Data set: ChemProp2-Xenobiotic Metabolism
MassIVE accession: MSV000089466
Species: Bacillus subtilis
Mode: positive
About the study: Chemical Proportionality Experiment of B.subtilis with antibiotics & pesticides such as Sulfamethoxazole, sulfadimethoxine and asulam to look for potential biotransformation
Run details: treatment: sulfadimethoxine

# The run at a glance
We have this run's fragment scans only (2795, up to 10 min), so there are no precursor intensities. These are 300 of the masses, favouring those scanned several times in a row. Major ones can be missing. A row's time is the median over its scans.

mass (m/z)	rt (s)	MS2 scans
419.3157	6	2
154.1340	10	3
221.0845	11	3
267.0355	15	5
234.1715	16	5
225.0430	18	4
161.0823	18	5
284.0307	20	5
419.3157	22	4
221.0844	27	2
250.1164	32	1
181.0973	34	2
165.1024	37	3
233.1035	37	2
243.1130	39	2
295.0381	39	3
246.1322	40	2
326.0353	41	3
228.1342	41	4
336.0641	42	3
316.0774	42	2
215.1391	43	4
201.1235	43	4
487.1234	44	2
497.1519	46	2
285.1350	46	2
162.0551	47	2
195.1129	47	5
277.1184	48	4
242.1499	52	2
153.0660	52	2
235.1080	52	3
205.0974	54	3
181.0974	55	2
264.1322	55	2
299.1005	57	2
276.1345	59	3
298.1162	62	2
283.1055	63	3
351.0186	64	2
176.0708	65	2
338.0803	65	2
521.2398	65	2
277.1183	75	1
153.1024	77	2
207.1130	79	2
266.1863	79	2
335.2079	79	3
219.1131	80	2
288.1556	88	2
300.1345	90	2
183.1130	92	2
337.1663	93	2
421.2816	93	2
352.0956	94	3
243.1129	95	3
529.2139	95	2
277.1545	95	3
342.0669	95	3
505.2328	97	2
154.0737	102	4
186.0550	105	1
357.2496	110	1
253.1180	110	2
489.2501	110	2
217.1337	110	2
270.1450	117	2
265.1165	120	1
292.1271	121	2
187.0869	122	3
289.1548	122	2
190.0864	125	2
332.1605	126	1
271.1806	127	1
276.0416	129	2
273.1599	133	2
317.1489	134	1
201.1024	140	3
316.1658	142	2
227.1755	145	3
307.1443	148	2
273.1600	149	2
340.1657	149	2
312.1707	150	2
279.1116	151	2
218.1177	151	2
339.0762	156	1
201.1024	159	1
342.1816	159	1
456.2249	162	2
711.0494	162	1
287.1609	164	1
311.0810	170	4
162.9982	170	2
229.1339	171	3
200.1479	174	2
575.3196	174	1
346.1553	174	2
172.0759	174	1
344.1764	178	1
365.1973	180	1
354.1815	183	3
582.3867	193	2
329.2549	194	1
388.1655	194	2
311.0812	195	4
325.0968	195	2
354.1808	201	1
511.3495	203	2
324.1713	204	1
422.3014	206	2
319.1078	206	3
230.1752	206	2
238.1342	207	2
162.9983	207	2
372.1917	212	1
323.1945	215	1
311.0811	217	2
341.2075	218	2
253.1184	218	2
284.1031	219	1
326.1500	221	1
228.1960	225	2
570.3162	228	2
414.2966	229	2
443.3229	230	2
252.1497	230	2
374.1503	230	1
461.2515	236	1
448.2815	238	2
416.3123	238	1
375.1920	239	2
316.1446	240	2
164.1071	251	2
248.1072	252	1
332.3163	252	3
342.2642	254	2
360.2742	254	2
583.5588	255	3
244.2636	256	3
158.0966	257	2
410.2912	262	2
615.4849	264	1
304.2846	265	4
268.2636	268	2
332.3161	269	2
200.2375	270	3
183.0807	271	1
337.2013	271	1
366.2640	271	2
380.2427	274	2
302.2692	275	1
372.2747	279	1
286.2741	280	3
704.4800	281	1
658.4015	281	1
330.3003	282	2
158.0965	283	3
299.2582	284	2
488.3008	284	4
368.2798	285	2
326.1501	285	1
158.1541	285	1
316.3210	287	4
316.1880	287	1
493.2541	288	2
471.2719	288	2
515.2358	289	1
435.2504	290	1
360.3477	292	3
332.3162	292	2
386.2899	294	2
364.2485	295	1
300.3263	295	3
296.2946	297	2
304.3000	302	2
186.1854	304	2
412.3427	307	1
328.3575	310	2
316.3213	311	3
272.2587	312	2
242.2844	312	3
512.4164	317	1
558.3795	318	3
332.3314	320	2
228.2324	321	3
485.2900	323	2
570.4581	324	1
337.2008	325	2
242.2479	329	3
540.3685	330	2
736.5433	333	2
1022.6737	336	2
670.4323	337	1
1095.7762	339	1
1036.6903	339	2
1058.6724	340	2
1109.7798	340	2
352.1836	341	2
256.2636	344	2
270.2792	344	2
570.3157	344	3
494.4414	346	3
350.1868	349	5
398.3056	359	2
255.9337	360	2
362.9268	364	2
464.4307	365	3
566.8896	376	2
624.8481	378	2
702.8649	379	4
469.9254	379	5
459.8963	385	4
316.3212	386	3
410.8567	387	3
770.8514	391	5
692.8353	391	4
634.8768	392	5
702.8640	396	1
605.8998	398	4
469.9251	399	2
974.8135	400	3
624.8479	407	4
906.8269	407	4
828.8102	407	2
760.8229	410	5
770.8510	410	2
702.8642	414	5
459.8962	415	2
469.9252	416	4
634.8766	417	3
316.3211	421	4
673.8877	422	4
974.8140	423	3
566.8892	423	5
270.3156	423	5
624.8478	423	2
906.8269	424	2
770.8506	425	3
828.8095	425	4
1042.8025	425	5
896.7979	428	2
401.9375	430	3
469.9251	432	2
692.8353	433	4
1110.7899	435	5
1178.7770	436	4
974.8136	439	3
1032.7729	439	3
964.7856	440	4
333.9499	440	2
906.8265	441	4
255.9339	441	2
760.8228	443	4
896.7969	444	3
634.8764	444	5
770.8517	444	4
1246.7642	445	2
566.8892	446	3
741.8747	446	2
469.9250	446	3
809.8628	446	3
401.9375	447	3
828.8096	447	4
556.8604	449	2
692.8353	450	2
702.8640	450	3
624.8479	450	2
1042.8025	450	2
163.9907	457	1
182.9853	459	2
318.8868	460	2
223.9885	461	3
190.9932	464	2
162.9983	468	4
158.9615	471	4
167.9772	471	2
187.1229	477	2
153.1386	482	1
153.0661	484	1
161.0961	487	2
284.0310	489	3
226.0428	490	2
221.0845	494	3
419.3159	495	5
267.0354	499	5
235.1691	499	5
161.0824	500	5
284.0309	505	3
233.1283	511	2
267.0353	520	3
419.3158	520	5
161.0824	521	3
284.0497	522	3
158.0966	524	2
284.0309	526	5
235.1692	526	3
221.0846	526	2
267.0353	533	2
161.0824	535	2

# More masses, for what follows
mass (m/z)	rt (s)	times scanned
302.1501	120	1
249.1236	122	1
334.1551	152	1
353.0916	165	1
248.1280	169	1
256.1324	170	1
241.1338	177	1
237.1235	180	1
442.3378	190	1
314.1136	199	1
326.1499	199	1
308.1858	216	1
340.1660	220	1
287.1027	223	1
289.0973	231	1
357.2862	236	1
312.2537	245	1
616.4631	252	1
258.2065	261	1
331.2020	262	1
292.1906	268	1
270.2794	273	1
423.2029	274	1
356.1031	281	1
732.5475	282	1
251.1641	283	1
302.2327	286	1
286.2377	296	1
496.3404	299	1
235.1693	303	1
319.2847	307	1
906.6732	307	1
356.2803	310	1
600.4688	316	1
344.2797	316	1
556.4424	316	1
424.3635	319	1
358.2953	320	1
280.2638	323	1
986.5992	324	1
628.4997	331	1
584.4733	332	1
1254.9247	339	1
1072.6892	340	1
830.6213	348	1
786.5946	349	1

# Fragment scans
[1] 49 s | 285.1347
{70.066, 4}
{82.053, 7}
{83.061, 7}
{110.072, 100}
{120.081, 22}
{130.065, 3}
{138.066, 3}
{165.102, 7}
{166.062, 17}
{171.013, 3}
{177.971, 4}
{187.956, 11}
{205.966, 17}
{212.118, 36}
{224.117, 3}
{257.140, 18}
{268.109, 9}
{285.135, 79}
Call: [M+H]+ of C15H16N4O2; probably CYCLO(-HIS-PHE), O=C1NC(Cc2cnc[nH]2)C(=O)NC1Cc1ccccc1 or a near isomer. (p = 0.70).
Peaks:
- 70.066 C4H8N+
- 83.061 C4H7N2+
- 110.072 C5H8N3+
- 120.081 C8H10N+
- 165.102 C9H13N2O+
- 166.062 C7H8N3O2+
- 212.118 C13H14N3+
- 257.140 C14H17N4O+
- 268.109 C15H14N3O2+
- 285.135 precursor

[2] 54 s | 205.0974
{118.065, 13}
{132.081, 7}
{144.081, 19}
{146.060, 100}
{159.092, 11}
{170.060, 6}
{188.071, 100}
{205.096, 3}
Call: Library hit: Tryptophan; C11H12N2O2; [M+H]+; NC(Cc1c[nH]c2ccccc12)C(=O)O. Could also be O=C(O)CNCc1c[nH]c2ccccc12.
Peaks:
- 118.065 C8H8N+
- 132.081 C9H10N+
- 144.081 C10H10N+
- 146.060 C9H8NO+
- 159.092 C10H11N2+
- 170.060 C11H8NO+
- 188.071 C11H10NO2+
- 205.096 precursor

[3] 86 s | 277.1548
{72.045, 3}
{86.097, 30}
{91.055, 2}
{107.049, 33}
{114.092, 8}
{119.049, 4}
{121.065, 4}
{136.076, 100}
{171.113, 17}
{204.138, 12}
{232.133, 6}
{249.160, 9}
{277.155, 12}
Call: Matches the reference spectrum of Cyclo(Tyr-Leu). Formula C15H20N2O3, ion [M+H]+, structure CC(C)CC1NC(=O)C(Cc2ccc(O)cc2)NC1=O. Regioisomers cannot be ruled out by MS2.
Peaks:
- 72.045 C3H6NO+
- 86.097 C5H12N+
- 91.055 C7H7+
- 107.049 C7H7O+
- 114.092 C6H12NO+
- 119.049 C8H7O+
- 121.065 C8H9O+
- 136.076 C8H10NO+
- 171.113 C8H15N2O2+
- 204.138 C13H18NO+
- 232.133 C14H18NO2+
- 249.160 C14H21N2O2+
- 277.155 precursor

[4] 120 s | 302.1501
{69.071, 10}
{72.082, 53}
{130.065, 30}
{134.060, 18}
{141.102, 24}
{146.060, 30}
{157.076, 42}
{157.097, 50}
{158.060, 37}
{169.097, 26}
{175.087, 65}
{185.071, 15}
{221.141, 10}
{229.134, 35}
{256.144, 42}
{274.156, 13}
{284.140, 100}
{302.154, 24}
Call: [M+H]+ of C16H19N3O3; a weak lead is CC(C)C1NC(=O)C2CC3(O)c4ccccc4NC3N2C1=O or something close to it. (p = 0.60).
Peaks:
- 69.071 C5H9+
- 72.082 C4H10N+
- 130.065 C9H8N+
- 134.060 C8H8NO+
- 141.102 C7H13N2O+
- 146.060 C9H8NO+
- 157.076 C10H9N2+
- 157.097 C7H13N2O2+
- 158.060 C10H8NO+
- 169.097 C8H13N2O2+
- 175.087 C10H11N2O+
- 185.071 C11H9N2O+
- 229.134 C14H17N2O+
- 256.144 C15H18N3O+
- 274.156 C15H20N3O2+
- 284.140 C16H18N3O2+

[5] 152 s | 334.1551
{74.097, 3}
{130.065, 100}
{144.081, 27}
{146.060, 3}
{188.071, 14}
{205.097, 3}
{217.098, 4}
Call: C20H19N3O2, [M+H]+, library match (level 2). SMILES O=C(O)C(Cc1c[nH]c2ccccc12)NCc1c[nH]c2ccccc12.
Peaks:
- 130.065 C9H8N+ indolylmethyl (quinolinium)
- 144.081 C10H10N+
- 146.060 C9H8NO+
- 188.071 C11H10NO2+ (piece *C(Cc1c[nH]c2ccccc12)C(=O)O)
- 205.097 C11H13N2O2+
- 217.098 C12H13N2O2+

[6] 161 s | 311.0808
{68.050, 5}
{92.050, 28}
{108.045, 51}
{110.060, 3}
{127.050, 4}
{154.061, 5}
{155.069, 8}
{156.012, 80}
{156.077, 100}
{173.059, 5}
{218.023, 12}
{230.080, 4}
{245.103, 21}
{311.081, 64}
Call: Putatively Sulfadimethoxine (C12H14N4O4S, [M+H]+): COc1cc(NS(=O)(=O)c2ccc(N)cc2)nc(OC)n1 The spectrum does not separate it from Sulfadoxine (COc1ncnc(NS(=O)(=O)c2ccc(N)cc2)c1OC).
Peaks:
- 68.050 C4H6N+
- 92.050 C6H6N+
- 108.045 C6H6NO+
- 110.060 C6H8NO+
- 127.050 C5H7N2O2+
- 154.061 C6H8N3O2+
- 156.012 C6H6NO2S+
- 156.077 C6H10N3O2+
- 218.023 C6H8N3O4S+
- 245.103 C12H13N4O2+
- 311.081 precursor

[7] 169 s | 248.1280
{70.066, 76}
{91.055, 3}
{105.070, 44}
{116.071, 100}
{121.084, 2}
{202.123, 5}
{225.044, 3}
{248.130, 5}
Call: [M+H]+ of C14H17NO3; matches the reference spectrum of O=C(O)C1CCCN1C(=O)CCc1ccccc1.
Peaks:
- 70.066 C4H8N+ pyrrolinium (proline/pyrrolidine immonium)
- 91.055 C7H7+ benzyl/tropylium
- 105.070 C8H9+ (piece *CCc1ccccc1)
- 116.071 C5H10NO2+ (piece *N1CCCC1C(=O)O)
- 202.123 C13H16NO+
- 248.130 precursor

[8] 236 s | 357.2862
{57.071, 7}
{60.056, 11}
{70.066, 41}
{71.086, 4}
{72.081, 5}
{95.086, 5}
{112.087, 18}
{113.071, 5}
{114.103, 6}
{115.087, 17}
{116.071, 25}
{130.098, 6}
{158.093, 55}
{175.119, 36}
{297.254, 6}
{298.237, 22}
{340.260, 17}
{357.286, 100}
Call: Arg-C12:0, C18H36N4O3, [M+H]+, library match (level 2). SMILES CCCCCCCCCCCC(=O)NC(CCCNC(=N)N)C(=O)O Chain, branch and double-bond positions are not determined.
Peaks:
- 57.071 C4H9+
- 70.066 C4H8N+
- 71.086 C5H11+
- 72.081 C4H10N+
- 95.086 C7H11+
- 112.087 C5H10N3+
- 113.071 C5H9N2O+
- 114.103 C5H12N3+
- 115.087 C5H11N2O+
- 116.071 C5H10NO2+
- 130.098 C5H12N3O+
- 158.093 C6H12N3O2+
- 175.119 C6H15N4O2+
- 297.254 C17H33N2O2+
- 298.237 C17H32NO3+
- 340.260 C18H34N3O3+
- 357.286 precursor

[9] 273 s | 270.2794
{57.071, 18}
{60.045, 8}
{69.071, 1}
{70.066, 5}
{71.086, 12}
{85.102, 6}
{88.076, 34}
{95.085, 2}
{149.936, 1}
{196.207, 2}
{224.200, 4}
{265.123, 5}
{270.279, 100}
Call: [M+H]+ of C17H35NO; a weak lead is 4-tridecylmorpholine, CCCCCCCCCCCCCN1CCOCC1 or something close to it. (p = 0.65).
Peaks:
- 57.071 C4H9+
- 60.045 C2H6NO+
- 69.071 C5H9+
- 70.066 C4H8N+
- 71.086 C5H11+
- 85.102 C6H13+
- 88.076 C4H10NO+
- 95.085 C7H11+
- 196.207 C13H26N+
- 270.279 precursor

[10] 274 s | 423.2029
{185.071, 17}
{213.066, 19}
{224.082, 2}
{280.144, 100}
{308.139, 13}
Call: [M+H]+ of C23H26N4O4; a weak lead is CC(C)CC(NC(=O)c1cc2c(cn1)[nH]c1ccccc12)C(=O)N1CCCC1C(=O)O or something close to it. (p = 0.64).
Peaks:
- 185.071 C11H9N2O+
- 213.066 C12H9N2O2+
- 280.144 C17H18N3O+
- 308.139 C18H18N3O2+

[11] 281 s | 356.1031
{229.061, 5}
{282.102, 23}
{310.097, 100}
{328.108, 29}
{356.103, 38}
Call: Likely Pityriacitrin B, O=C(O)c1cc2c([nH]c3ccccc32)c(C(=O)c2c[nH]c3ccccc23)n1 (C21H13N3O3, [M+H]+). (p = 0.74).
Structure candidates for C21H13N3O3 [M+H]+, most likely first:
- 0.74 Pityriacitrin B, O=C(O)c1cc2c([nH]c3ccccc32)c(C(=O)c2c[nH]c3ccccc23)n1
- 0.26 other
Peaks:
- 229.061 C12H9N2O3+
- 282.102 C19H12N3+
- 310.097 C20H12N3O+
- 328.108 C20H14N3O2+
- 356.103 precursor

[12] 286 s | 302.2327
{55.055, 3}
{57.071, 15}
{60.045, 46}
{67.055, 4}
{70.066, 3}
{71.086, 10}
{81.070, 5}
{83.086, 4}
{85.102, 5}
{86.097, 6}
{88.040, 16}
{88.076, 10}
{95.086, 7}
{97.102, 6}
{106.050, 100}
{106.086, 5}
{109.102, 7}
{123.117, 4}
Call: [M+H]+, C16H31NO4, CCCCCCCCCCCCC(=O)NC(CO)C(=O)O, Ser-C13:0 [level 2] Branching and double-bond position are not determined by this spectrum.
Peaks:
- 55.055 C4H7+
- 57.071 C4H9+
- 60.045 C2H6NO+
- 67.055 C5H7+
- 71.086 C5H11+
- 81.070 C6H9+
- 83.086 C6H11+
- 85.102 C6H13+
- 88.040 C3H6NO2+
- 88.076 C4H10NO+
- 95.086 C7H11+
- 97.102 C7H13+
- 106.050 C3H8NO3+
- 109.102 C8H13+
- 123.117 C9H15+

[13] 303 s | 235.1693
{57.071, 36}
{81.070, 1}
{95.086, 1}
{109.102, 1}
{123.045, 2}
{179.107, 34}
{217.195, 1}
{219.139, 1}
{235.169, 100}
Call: [M+H]+ of C15H22O2; a weak lead is 3,5-Ditert-butyl-4-hydroxybenzaldehyde, CC(C)(C)c1cc(C=O)cc(C(C)(C)C)c1O or something close to it. (p = 0.58).
Structure candidates for C15H22O2 [M+H]+, most likely first:
- 0.44 3,5-Ditert-butyl-4-hydroxybenzaldehyde, CC(C)(C)c1cc(C=O)cc(C(C)(C)C)c1O
- 0.06 3,5-Di-tert-butylsalicylaldehyde, CC(C)(C)c1cc(C=O)c(O)c(C(C)(C)C)c1
- 0.50 other
Peaks:
- 57.071 C4H9+
- 123.045 C7H7O2+
- 179.107 C11H15O2+
- 235.169 precursor

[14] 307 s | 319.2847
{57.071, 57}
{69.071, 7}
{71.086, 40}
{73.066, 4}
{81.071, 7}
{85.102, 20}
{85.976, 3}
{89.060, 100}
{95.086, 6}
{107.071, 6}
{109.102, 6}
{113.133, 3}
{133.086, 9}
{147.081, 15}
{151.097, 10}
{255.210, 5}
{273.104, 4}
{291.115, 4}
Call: Triethylene Glycol Monododecyl Ether, C18H38O4, [M+H]+, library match (level 2). SMILES CCCCCCCCCCCCOCCOCCOCCO Chain isomers are possible.
Peaks:
- 57.071 C4H9+
- 69.071 C5H9+
- 71.086 C5H11+
- 85.102 C6H13+
- 151.097 C6H15O4+

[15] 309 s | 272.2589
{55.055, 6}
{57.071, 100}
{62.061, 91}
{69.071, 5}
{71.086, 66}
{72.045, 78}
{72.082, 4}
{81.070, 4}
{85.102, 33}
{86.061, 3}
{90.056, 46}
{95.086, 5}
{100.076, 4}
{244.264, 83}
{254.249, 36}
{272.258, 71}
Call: [M+H]+ of NAE 14:0, C16H33NO2 (rule-based lipid annotation).
Peaks:
- 55.055 C4H7+
- 57.071 C4H9+
- 62.061 C2H8NO+
- 69.071 C5H9+
- 71.086 C5H11+
- 72.045 C3H6NO+
- 85.102 C6H13+
- 90.056 C3H8NO2+
- 95.086 C7H11+
- 244.264 C15H34NO+
- 254.249 C16H32NO+
- 272.258 precursor

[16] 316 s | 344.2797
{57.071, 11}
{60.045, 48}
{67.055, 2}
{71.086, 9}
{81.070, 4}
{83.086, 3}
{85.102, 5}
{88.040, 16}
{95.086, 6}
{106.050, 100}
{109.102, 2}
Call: Neutral formula C19H37NO4 ([M+H]+); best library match Ser-C16:0, SMILES CCCCCCCCCCCCCCCC(=O)NC(CO)C(=O)O. Branching and double-bond position are not determined by this spectrum.
Peaks:
- 57.071 C4H9+
- 60.045 C2H6NO+
- 67.055 C5H7+
- 71.086 C5H11+
- 81.070 C6H9+
- 83.086 C6H11+
- 85.102 C6H13+
- 88.040 C3H6NO2+
- 95.086 C7H11+
- 106.050 C3H8NO3+
- 109.102 C8H13+

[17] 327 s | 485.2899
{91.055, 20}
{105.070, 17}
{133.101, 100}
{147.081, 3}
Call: C29H40O6, [M+H]+: CCCc1ccc(C2OC(C(O)CO)C3OC(c4ccc(CCC)cc4)OC(CCC)C3O2)cc1 or an isomer (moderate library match).
Peaks:
- 91.055 C7H7+
- 105.070 C8H9+
- 133.101 C10H13+
- 147.081 C10H11O+

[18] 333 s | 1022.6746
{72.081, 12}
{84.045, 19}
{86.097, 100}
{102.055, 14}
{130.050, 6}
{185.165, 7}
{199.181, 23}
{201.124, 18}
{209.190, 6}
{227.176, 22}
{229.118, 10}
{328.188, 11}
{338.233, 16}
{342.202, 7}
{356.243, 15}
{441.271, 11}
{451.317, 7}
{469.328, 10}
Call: Putatively Surfactin B (C52H91N7O13, [M+H]+): C1(=O)CC(CCCCCCCCC(C)C)OC(=O)C(CC(C)C)NC(=O)C(CC(C)C)NC(=O)C(CC(=O)O)NC(=O)C(C(C)C)NC(=O)C(CC(C)C)NC(=O)C(CC(C)C)NC(=O)C(CCC(=O)O)N1 Chain isomers are possible.
Peaks:
- 84.045 C4H6NO+
- 86.097 C5H12N+
- 102.055 C4H8NO2+
- 130.050 C5H8NO3+
- 185.165 C10H21N2O+
- 199.181 C11H23N2O+
- 201.124 C9H17N2O3+
- 209.190 C14H25O+
- 227.176 C12H23N2O2+
- 229.118 C10H17N2O4+
- 328.188 C16H22N7O+
- 338.233 C19H32NO4+
- 342.202 C16H28N3O5+
- 356.243 C19H34NO5+
- 451.317 C25H43N2O5+
- 469.328 C25H45N2O6+

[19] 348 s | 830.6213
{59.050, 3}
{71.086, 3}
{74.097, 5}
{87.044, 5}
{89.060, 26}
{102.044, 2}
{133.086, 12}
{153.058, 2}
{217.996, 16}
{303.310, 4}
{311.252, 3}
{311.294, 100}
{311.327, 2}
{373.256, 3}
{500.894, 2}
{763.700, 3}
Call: [M+NH4]+ of C42H84O14; a weak lead is CCCCCCCCCCCCCCCCCC(=O)OCCOCCOCCOCCOCCOCCOCCOCCOCCOCCOCCOCCO or something close to it. (p = 0.70). Likely class: Fatty Acyls.
Peaks:
- 87.044 C4H7O2+
- 89.060 C4H9O2+
- 133.086 C6H13O3+
- 311.294 C20H39O2+

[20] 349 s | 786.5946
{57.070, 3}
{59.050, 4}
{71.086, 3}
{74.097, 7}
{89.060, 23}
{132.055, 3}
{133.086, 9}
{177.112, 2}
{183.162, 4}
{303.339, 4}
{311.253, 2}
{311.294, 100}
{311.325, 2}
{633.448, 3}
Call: [M+NH4]+ of C40H80O13; a weak lead is CCCCCCCCCCCCCCCCCC(=O)OCCOCCOCCOCCOCCOCCOCCOCCOCCOCCOCCO or something close to it. (p = 0.65).
Peaks:
- 89.060 C4H9O2+
- 133.086 C6H13O3+
- 311.294 C20H39O2+

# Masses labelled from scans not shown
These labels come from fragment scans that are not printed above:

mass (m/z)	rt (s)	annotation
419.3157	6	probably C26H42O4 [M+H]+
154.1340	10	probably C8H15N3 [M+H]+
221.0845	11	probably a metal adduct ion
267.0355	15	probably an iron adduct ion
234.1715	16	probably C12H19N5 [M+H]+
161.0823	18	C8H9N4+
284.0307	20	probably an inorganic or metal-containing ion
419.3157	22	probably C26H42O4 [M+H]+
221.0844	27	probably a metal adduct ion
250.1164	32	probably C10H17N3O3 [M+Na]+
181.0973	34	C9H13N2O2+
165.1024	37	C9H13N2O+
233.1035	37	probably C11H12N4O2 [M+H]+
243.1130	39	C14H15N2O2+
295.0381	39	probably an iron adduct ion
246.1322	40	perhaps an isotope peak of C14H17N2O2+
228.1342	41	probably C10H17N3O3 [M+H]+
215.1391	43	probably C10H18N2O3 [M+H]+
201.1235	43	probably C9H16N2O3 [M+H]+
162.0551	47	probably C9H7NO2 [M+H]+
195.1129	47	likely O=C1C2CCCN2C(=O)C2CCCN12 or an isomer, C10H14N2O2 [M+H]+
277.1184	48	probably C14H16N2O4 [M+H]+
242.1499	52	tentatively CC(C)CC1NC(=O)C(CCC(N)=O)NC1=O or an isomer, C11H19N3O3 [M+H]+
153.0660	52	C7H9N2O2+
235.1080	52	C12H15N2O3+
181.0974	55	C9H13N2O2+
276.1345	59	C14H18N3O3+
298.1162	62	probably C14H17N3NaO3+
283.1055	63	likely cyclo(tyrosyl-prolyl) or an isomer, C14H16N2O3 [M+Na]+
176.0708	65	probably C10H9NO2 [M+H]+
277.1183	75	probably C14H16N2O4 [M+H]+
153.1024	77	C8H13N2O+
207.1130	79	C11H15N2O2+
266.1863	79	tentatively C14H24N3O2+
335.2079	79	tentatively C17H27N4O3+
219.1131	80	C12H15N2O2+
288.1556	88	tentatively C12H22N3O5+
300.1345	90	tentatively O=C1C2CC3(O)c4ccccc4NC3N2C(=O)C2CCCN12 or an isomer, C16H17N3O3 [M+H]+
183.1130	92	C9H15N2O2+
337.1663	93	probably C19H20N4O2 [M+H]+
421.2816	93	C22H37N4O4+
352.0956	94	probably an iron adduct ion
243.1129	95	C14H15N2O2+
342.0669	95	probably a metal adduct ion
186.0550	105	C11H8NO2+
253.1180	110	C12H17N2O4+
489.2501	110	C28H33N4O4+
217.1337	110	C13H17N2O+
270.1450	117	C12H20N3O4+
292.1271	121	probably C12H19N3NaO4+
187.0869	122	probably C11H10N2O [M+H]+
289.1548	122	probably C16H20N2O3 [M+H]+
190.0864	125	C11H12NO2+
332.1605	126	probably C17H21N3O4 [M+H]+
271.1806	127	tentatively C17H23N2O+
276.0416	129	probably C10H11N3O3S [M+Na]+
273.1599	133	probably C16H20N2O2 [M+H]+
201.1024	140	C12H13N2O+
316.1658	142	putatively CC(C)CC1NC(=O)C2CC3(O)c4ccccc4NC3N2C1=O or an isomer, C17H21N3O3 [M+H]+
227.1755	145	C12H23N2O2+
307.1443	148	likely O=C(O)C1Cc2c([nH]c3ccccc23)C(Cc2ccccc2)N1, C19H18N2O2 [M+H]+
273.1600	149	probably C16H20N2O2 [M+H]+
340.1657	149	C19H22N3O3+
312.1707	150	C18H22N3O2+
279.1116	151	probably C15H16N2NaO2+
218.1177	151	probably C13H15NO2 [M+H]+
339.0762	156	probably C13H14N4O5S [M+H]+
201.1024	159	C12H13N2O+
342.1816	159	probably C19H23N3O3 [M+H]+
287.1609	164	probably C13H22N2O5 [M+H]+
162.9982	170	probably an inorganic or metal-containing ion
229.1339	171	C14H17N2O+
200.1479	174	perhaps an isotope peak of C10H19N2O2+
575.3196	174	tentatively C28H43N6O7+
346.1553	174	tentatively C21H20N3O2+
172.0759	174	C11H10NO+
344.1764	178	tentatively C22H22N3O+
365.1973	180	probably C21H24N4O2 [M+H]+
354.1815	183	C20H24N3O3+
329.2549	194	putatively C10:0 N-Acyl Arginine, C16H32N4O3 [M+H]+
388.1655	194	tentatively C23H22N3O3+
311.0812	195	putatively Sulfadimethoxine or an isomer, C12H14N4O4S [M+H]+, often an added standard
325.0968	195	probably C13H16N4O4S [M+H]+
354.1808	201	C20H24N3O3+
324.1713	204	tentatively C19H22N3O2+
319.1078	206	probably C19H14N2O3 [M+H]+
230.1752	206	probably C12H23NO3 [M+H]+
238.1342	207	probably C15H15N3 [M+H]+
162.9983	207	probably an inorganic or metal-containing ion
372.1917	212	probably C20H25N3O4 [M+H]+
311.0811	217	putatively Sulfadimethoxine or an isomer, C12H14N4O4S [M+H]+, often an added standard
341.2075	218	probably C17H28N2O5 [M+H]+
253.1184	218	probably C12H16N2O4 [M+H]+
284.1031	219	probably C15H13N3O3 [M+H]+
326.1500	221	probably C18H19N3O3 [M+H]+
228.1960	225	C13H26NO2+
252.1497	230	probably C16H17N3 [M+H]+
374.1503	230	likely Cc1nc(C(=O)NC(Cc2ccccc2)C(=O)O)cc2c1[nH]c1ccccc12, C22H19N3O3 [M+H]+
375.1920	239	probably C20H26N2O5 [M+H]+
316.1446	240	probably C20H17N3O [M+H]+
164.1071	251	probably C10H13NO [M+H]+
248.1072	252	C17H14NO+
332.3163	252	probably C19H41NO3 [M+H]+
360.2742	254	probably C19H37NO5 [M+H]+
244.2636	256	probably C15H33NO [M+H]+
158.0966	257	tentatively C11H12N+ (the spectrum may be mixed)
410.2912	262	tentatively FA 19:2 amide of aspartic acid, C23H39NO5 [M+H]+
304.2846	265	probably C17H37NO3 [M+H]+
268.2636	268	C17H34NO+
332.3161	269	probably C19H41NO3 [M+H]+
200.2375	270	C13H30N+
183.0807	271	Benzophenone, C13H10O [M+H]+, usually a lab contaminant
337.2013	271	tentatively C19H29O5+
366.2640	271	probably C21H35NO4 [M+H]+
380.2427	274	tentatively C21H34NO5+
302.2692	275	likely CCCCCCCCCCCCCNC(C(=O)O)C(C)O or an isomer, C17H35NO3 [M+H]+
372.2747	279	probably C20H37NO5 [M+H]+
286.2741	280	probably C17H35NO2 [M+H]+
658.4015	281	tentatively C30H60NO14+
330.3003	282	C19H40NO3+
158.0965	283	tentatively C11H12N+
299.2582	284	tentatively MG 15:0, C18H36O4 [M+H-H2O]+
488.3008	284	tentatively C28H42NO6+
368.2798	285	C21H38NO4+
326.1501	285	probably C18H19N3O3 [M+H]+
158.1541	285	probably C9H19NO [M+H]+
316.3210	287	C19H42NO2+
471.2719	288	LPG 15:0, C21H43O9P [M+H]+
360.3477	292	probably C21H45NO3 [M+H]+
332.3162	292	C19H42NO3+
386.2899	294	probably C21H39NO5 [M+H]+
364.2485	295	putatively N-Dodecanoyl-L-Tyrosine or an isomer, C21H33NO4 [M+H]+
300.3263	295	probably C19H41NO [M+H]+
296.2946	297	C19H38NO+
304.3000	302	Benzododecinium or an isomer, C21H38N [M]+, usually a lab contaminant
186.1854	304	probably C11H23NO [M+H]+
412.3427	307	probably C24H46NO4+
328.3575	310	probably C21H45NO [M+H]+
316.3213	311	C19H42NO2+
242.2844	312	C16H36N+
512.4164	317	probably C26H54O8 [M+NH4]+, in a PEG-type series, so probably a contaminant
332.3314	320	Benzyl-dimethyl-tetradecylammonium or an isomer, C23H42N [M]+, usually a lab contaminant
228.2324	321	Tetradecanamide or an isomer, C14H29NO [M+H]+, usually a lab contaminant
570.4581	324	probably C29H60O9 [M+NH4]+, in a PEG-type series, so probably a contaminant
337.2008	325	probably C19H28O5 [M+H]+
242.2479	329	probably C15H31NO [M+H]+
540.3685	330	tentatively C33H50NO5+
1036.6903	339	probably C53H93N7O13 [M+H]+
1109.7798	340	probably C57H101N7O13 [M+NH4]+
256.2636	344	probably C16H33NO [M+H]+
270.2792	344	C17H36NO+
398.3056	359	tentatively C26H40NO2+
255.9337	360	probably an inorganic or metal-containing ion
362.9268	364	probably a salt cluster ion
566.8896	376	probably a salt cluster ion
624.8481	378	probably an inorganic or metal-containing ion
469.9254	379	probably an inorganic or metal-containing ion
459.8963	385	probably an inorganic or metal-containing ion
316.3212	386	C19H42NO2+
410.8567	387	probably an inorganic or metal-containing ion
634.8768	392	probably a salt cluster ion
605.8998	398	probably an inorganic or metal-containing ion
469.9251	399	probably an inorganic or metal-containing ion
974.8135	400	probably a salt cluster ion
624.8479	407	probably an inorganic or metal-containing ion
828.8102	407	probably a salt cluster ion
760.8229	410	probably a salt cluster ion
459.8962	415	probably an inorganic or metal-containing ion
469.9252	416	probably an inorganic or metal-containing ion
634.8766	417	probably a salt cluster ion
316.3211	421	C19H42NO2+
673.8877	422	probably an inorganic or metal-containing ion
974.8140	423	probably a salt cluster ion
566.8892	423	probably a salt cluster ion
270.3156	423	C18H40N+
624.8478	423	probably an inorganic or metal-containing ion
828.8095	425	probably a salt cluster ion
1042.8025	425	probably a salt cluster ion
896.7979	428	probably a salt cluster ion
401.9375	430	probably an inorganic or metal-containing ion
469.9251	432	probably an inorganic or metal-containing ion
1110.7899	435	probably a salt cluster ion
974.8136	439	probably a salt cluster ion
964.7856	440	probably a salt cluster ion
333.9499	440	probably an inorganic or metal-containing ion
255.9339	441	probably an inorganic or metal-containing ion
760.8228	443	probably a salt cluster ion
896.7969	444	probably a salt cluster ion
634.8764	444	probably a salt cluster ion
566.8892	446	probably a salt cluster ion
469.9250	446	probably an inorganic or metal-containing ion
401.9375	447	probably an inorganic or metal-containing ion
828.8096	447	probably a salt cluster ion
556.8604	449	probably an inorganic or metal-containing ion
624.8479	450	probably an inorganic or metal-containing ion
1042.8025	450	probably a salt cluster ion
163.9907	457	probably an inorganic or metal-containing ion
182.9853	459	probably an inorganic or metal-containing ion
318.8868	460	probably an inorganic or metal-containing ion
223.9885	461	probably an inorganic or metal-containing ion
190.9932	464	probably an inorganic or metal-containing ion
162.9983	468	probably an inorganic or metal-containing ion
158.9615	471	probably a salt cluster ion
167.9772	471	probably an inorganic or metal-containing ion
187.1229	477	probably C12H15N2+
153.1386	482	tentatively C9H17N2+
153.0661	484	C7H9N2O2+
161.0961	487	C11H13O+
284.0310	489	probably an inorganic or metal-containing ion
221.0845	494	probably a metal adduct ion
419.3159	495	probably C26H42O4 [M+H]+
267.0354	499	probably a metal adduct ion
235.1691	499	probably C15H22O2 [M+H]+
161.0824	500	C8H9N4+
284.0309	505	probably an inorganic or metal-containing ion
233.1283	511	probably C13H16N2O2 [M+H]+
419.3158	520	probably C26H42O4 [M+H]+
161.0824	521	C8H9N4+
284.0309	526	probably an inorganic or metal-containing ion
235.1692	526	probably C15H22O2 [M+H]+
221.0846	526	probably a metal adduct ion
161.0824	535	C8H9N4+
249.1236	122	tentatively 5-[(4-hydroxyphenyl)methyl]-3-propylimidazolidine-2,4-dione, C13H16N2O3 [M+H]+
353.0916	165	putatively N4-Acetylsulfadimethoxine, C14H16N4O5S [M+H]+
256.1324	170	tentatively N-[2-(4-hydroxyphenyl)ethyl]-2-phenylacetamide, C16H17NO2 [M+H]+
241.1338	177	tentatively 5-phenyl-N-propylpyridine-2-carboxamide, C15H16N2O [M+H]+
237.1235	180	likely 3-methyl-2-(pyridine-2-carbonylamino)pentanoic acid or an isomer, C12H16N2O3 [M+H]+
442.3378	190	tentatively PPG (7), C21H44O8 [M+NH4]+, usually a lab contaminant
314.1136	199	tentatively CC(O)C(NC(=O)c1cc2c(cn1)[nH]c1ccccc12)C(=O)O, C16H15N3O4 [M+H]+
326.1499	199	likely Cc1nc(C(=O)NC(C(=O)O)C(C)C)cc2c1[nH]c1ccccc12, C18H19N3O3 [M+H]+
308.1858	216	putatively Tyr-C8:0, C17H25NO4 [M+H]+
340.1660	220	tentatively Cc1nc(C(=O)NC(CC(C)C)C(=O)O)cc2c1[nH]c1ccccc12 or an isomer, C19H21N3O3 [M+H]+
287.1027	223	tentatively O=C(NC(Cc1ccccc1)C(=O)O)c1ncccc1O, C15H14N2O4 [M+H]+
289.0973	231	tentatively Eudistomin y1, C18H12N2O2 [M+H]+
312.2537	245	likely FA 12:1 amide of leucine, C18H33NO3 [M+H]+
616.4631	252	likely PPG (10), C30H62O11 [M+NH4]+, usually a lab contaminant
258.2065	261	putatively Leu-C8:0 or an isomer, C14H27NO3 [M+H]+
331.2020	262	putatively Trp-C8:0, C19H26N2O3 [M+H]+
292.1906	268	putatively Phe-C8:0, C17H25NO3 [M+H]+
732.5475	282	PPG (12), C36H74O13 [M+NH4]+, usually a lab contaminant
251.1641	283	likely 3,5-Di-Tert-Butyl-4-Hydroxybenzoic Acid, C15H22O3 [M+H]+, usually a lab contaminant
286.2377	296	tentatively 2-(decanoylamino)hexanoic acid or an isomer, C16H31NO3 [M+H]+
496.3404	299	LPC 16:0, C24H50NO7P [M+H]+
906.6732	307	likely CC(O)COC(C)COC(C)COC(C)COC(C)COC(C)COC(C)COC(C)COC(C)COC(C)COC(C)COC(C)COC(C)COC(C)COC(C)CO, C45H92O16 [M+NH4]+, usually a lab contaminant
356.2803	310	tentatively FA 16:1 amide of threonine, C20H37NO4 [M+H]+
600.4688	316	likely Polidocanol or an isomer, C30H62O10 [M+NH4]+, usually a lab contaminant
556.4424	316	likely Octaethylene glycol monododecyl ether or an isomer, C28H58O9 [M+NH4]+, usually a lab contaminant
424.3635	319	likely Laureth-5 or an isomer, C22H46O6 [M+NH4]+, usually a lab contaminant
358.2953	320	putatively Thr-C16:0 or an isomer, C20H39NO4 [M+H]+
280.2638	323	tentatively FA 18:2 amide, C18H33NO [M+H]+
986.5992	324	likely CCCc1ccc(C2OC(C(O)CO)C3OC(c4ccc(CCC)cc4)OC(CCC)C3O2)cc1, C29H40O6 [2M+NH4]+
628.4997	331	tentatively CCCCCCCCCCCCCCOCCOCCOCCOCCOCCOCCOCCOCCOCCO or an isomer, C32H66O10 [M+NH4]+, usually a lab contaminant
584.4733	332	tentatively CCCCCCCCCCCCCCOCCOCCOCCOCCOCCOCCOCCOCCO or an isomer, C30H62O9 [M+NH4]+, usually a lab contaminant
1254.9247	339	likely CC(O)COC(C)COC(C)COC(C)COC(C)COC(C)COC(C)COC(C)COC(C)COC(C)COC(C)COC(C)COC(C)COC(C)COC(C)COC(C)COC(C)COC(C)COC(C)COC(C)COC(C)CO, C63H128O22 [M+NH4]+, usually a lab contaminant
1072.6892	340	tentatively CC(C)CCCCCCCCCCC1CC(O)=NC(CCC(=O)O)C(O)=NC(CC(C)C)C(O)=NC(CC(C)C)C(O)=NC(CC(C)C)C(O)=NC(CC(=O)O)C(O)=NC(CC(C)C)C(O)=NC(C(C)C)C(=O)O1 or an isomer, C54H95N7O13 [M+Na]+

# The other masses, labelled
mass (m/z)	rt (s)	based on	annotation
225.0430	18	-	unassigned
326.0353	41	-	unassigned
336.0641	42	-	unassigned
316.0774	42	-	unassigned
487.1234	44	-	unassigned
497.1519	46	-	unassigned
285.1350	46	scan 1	likely CYCLO(-HIS-PHE) or an isomer, C15H16N4O2 [M+H]+
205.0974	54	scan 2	putatively Tryptophan or an isomer, C11H12N2O2 [M+H]+
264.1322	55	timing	probably [M+Na]+ of the molecule that gives 242.1499 (tentatively CC(C)CC1NC(=O)C(CCC(N)=O)NC1=O or an isomer)
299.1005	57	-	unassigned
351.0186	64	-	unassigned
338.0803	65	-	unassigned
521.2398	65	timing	probably [2M+H]+ of the molecule that gives 283.1055 (likely cyclo(tyrosyl-prolyl) or an isomer)
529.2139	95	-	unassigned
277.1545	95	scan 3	putatively Cyclo(Tyr-Leu) or an isomer, C15H20N2O3 [M+H]+
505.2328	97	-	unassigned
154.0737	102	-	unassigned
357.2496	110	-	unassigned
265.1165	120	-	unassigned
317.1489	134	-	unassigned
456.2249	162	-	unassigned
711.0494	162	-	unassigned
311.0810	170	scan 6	putatively Sulfadimethoxine or an isomer, C12H14N4O4S [M+H]+, often an added standard
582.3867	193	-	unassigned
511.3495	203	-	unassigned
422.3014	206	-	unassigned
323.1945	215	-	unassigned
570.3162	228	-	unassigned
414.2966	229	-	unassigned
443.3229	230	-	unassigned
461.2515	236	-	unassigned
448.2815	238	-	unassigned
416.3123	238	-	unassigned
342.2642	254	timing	probably [M+H-H2O]+ of the molecule that gives 360.2742 (C19H37NO5)
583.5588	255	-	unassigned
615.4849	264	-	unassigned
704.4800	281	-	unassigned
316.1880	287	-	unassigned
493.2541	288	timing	probably [M+Na]+ of the molecule that gives 471.2719 (LPG 15:0)
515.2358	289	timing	probably [M+2Na-H]+ of the molecule that gives 471.2719 (LPG 15:0)
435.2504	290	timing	probably [M+H-2H2O]+ of the molecule that gives 471.2719 (LPG 15:0)
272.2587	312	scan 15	NAE 14:0, C16H33NO2 [M+H]+
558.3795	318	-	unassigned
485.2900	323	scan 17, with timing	probably [M+H]+ of the molecule that gives 986.5992 (C29H40O6)
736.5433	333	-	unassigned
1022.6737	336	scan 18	putatively Surfactin B or an isomer, C52H91N7O13 [M+H]+
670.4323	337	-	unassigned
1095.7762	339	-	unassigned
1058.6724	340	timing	probably [M+Na]+ of the molecule that gives 1036.6903 (C53H93N7O13)
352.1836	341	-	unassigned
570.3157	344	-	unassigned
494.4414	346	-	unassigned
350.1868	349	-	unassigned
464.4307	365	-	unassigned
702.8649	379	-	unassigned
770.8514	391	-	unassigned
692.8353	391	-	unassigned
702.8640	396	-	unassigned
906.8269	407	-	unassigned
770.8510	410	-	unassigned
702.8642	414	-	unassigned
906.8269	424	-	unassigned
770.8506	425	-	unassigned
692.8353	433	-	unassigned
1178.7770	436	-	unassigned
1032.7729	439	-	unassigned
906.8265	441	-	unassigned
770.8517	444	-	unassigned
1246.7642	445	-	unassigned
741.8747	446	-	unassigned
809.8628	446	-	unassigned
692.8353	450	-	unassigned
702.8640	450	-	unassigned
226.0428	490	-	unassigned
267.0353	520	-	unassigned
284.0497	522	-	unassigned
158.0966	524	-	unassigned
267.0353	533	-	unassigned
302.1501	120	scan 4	tentatively CC(C)C1NC(=O)C2CC3(O)c4ccccc4NC3N2C1=O or an isomer, C16H19N3O3 [M+H]+
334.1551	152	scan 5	putatively O=C(O)C(Cc1c[nH]c2ccccc12)NCc1c[nH]c2ccccc12, C20H19N3O2 [M+H]+
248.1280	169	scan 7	putatively O=C(O)C1CCCN1C(=O)CCc1ccccc1, C14H17NO3 [M+H]+
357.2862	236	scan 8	putatively Arg-C12:0 or an isomer, C18H36N4O3 [M+H]+
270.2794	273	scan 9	tentatively 4-tridecylmorpholine or an isomer, C17H35NO [M+H]+, usually a lab contaminant
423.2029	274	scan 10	tentatively CC(C)CC(NC(=O)c1cc2c(cn1)[nH]c1ccccc12)C(=O)N1CCCC1C(=O)O or an isomer, C23H26N4O4 [M+H]+
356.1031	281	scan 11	likely Pityriacitrin B, C21H13N3O3 [M+H]+
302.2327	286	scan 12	putatively Ser-C13:0 or an isomer, C16H31NO4 [M+H]+
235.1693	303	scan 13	tentatively 3,5-Ditert-butyl-4-hydroxybenzaldehyde or an isomer, C15H22O2 [M+H]+, usually a lab contaminant
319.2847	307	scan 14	putatively Triethylene Glycol Monododecyl Ether or an isomer, C18H38O4 [M+H]+, usually a lab contaminant
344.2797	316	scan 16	putatively Ser-C16:0 or an isomer, C19H37NO4 [M+H]+
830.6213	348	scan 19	tentatively CCCCCCCCCCCCCCCCCC(=O)OCCOCCOCCOCCOCCOCCOCCOCCOCCOCCOCCOCCO or an isomer, C42H84O14 [M+NH4]+, usually a lab contaminant
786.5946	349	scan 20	tentatively CCCCCCCCCCCCCCCCCC(=O)OCCOCCOCCOCCOCCOCCOCCOCCOCCOCCOCCO or an isomer, C40H80O13 [M+NH4]+, usually a lab contaminant

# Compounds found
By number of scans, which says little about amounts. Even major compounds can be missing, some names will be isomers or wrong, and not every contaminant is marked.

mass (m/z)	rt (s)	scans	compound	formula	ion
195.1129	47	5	likely O=C1C2CCCN2C(=O)C2CCCN12 or an isomer	C10H14N2O2	[M+H]+
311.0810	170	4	putatively Sulfadimethoxine or an isomer, often an added standard	C12H14N4O4S	[M+H]+
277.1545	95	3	putatively Cyclo(Tyr-Leu) or an isomer	C15H20N2O3	[M+H]+
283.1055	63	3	likely cyclo(tyrosyl-prolyl) or an isomer	C14H16N2O3	[M+Na]+
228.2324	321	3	Tetradecanamide or an isomer, usually a lab contaminant	C14H29NO	[M+H]+
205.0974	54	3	putatively Tryptophan or an isomer	C11H12N2O2	[M+H]+
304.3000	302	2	Benzododecinium or an isomer, usually a lab contaminant	C21H38N	[M]+
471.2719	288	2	LPG 15:0	C21H43O9P	[M+H]+
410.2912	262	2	tentatively FA 19:2 amide of aspartic acid	C23H39NO5	[M+H]+
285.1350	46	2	likely CYCLO(-HIS-PHE) or an isomer	C15H16N4O2	[M+H]+
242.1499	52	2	tentatively CC(C)CC1NC(=O)C(CCC(N)=O)NC1=O or an isomer	C11H19N3O3	[M+H]+
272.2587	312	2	NAE 14:0	C16H33NO2	[M+H]+
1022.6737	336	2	putatively Surfactin B or an isomer	C52H91N7O13	[M+H]+
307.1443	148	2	likely O=C(O)C1Cc2c([nH]c3ccccc23)C(Cc2ccccc2)N1	C19H18N2O2	[M+H]+
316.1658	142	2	putatively CC(C)CC1NC(=O)C2CC3(O)c4ccccc4NC3N2C1=O or an isomer	C17H21N3O3	[M+H]+
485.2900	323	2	likely CCCc1ccc(C2OC(C(O)CO)C3OC(c4ccc(CCC)cc4)OC(CCC)C3O2)cc1	C29H40O6	probably [M+H]+
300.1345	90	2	tentatively O=C1C2CC3(O)c4ccccc4NC3N2C(=O)C2CCCN12 or an isomer	C16H17N3O3	[M+H]+
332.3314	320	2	Benzyl-dimethyl-tetradecylammonium or an isomer, usually a lab contaminant	C23H42N	[M]+
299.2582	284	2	tentatively MG 15:0	C18H36O4	[M+H-H2O]+
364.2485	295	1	putatively N-Dodecanoyl-L-Tyrosine or an isomer	C21H33NO4	[M+H]+
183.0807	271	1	Benzophenone, usually a lab contaminant	C13H10O	[M+H]+
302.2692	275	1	likely CCCCCCCCCCCCCNC(C(=O)O)C(C)O or an isomer	C17H35NO3	[M+H]+
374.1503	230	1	likely Cc1nc(C(=O)NC(Cc2ccccc2)C(=O)O)cc2c1[nH]c1ccccc12	C22H19N3O3	[M+H]+
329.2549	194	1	putatively C10:0 N-Acyl Arginine	C16H32N4O3	[M+H]+
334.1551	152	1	putatively O=C(O)C(Cc1c[nH]c2ccccc12)NCc1c[nH]c2ccccc12	C20H19N3O2	[M+H]+
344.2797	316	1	putatively Ser-C16:0 or an isomer	C19H37NO4	[M+H]+
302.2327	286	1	putatively Ser-C13:0 or an isomer	C16H31NO4	[M+H]+
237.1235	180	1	likely 3-methyl-2-(pyridine-2-carbonylamino)pentanoic acid or an isomer	C12H16N2O3	[M+H]+
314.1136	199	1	tentatively CC(O)C(NC(=O)c1cc2c(cn1)[nH]c1ccccc12)C(=O)O	C16H15N3O4	[M+H]+
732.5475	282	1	PPG (12), usually a lab contaminant	C36H74O13	[M+NH4]+
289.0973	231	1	tentatively Eudistomin y1	C18H12N2O2	[M+H]+
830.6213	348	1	tentatively CCCCCCCCCCCCCCCCCC(=O)OCCOCCOCCOCCOCCOCCOCCOCCOCCOCCOCCOCCO or an isomer, usually a lab contaminant	C42H84O14	[M+NH4]+
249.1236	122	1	tentatively 5-[(4-hydroxyphenyl)methyl]-3-propylimidazolidine-2,4-dione	C13H16N2O3	[M+H]+
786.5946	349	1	tentatively CCCCCCCCCCCCCCCCCC(=O)OCCOCCOCCOCCOCCOCCOCCOCCOCCOCCOCCO or an isomer, usually a lab contaminant	C40H80O13	[M+NH4]+
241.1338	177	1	tentatively 5-phenyl-N-propylpyridine-2-carboxamide	C15H16N2O	[M+H]+
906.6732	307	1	likely CC(O)COC(C)COC(C)COC(C)COC(C)COC(C)COC(C)COC(C)COC(C)COC(C)COC(C)COC(C)COC(C)COC(C)COC(C)CO, usually a lab contaminant	C45H92O16	[M+NH4]+
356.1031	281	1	likely Pityriacitrin B	C21H13N3O3	[M+H]+
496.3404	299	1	LPC 16:0	C24H50NO7P	[M+H]+
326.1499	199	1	likely Cc1nc(C(=O)NC(C(=O)O)C(C)C)cc2c1[nH]c1ccccc12	C18H19N3O3	[M+H]+
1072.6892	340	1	tentatively CC(C)CCCCCCCCCCC1CC(O)=NC(CCC(=O)O)C(O)=NC(CC(C)C)C(O)=NC(CC(C)C)C(O)=NC(CC(C)C)C(O)=NC(CC(=O)O)C(O)=NC(CC(C)C)C(O)=NC(C(C)C)C(=O)O1 or an isomer	C54H95N7O13	[M+Na]+
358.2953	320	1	putatively Thr-C16:0 or an isomer	C20H39NO4	[M+H]+
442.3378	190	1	tentatively PPG (7), usually a lab contaminant	C21H44O8	[M+NH4]+
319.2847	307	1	putatively Triethylene Glycol Monododecyl Ether or an isomer, usually a lab contaminant	C18H38O4	[M+H]+
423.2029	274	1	tentatively CC(C)CC(NC(=O)c1cc2c(cn1)[nH]c1ccccc12)C(=O)N1CCCC1C(=O)O or an isomer	C23H26N4O4	[M+H]+
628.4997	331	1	tentatively CCCCCCCCCCCCCCOCCOCCOCCOCCOCCOCCOCCOCCOCCO or an isomer, usually a lab contaminant	C32H66O10	[M+NH4]+
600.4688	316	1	likely Polidocanol or an isomer, usually a lab contaminant	C30H62O10	[M+NH4]+
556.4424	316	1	likely Octaethylene glycol monododecyl ether or an isomer, usually a lab contaminant	C28H58O9	[M+NH4]+
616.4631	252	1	likely PPG (10), usually a lab contaminant	C30H62O11	[M+NH4]+
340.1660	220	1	tentatively Cc1nc(C(=O)NC(CC(C)C)C(=O)O)cc2c1[nH]c1ccccc12 or an isomer	C19H21N3O3	[M+H]+
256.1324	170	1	tentatively N-[2-(4-hydroxyphenyl)ethyl]-2-phenylacetamide	C16H17NO2	[M+H]+
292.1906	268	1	putatively Phe-C8:0	C17H25NO3	[M+H]+
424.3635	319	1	likely Laureth-5 or an isomer, usually a lab contaminant	C22H46O6	[M+NH4]+
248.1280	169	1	putatively O=C(O)C1CCCN1C(=O)CCc1ccccc1	C14H17NO3	[M+H]+
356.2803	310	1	tentatively FA 16:1 amide of threonine	C20H37NO4	[M+H]+
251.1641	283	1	likely 3,5-Di-Tert-Butyl-4-Hydroxybenzoic Acid, usually a lab contaminant	C15H22O3	[M+H]+
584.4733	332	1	tentatively CCCCCCCCCCCCCCOCCOCCOCCOCCOCCOCCOCCOCCO or an isomer, usually a lab contaminant	C30H62O9	[M+NH4]+
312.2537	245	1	likely FA 12:1 amide of leucine	C18H33NO3	[M+H]+
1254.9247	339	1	likely CC(O)COC(C)COC(C)COC(C)COC(C)COC(C)COC(C)COC(C)COC(C)COC(C)COC(C)COC(C)COC(C)COC(C)COC(C)COC(C)COC(C)COC(C)COC(C)COC(C)COC(C)CO, usually a lab contaminant	C63H128O22	[M+NH4]+
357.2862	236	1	putatively Arg-C12:0 or an isomer	C18H36N4O3	[M+H]+
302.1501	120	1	tentatively CC(C)C1NC(=O)C2CC3(O)c4ccccc4NC3N2C1=O or an isomer	C16H19N3O3	[M+H]+
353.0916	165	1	putatively N4-Acetylsulfadimethoxine	C14H16N4O5S	[M+H]+
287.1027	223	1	tentatively O=C(NC(Cc1ccccc1)C(=O)O)c1ncccc1O	C15H14N2O4	[M+H]+
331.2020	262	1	putatively Trp-C8:0	C19H26N2O3	[M+H]+
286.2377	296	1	tentatively 2-(decanoylamino)hexanoic acid or an isomer	C16H31NO3	[M+H]+
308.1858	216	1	putatively Tyr-C8:0	C17H25NO4	[M+H]+
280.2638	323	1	tentatively FA 18:2 amide	C18H33NO	[M+H]+
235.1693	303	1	tentatively 3,5-Ditert-butyl-4-hydroxybenzaldehyde or an isomer, usually a lab contaminant	C15H22O2	[M+H]+
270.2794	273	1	tentatively 4-tridecylmorpholine or an isomer, usually a lab contaminant	C17H35NO	[M+H]+
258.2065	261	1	putatively Leu-C8:0 or an isomer	C14H27NO3	[M+H]+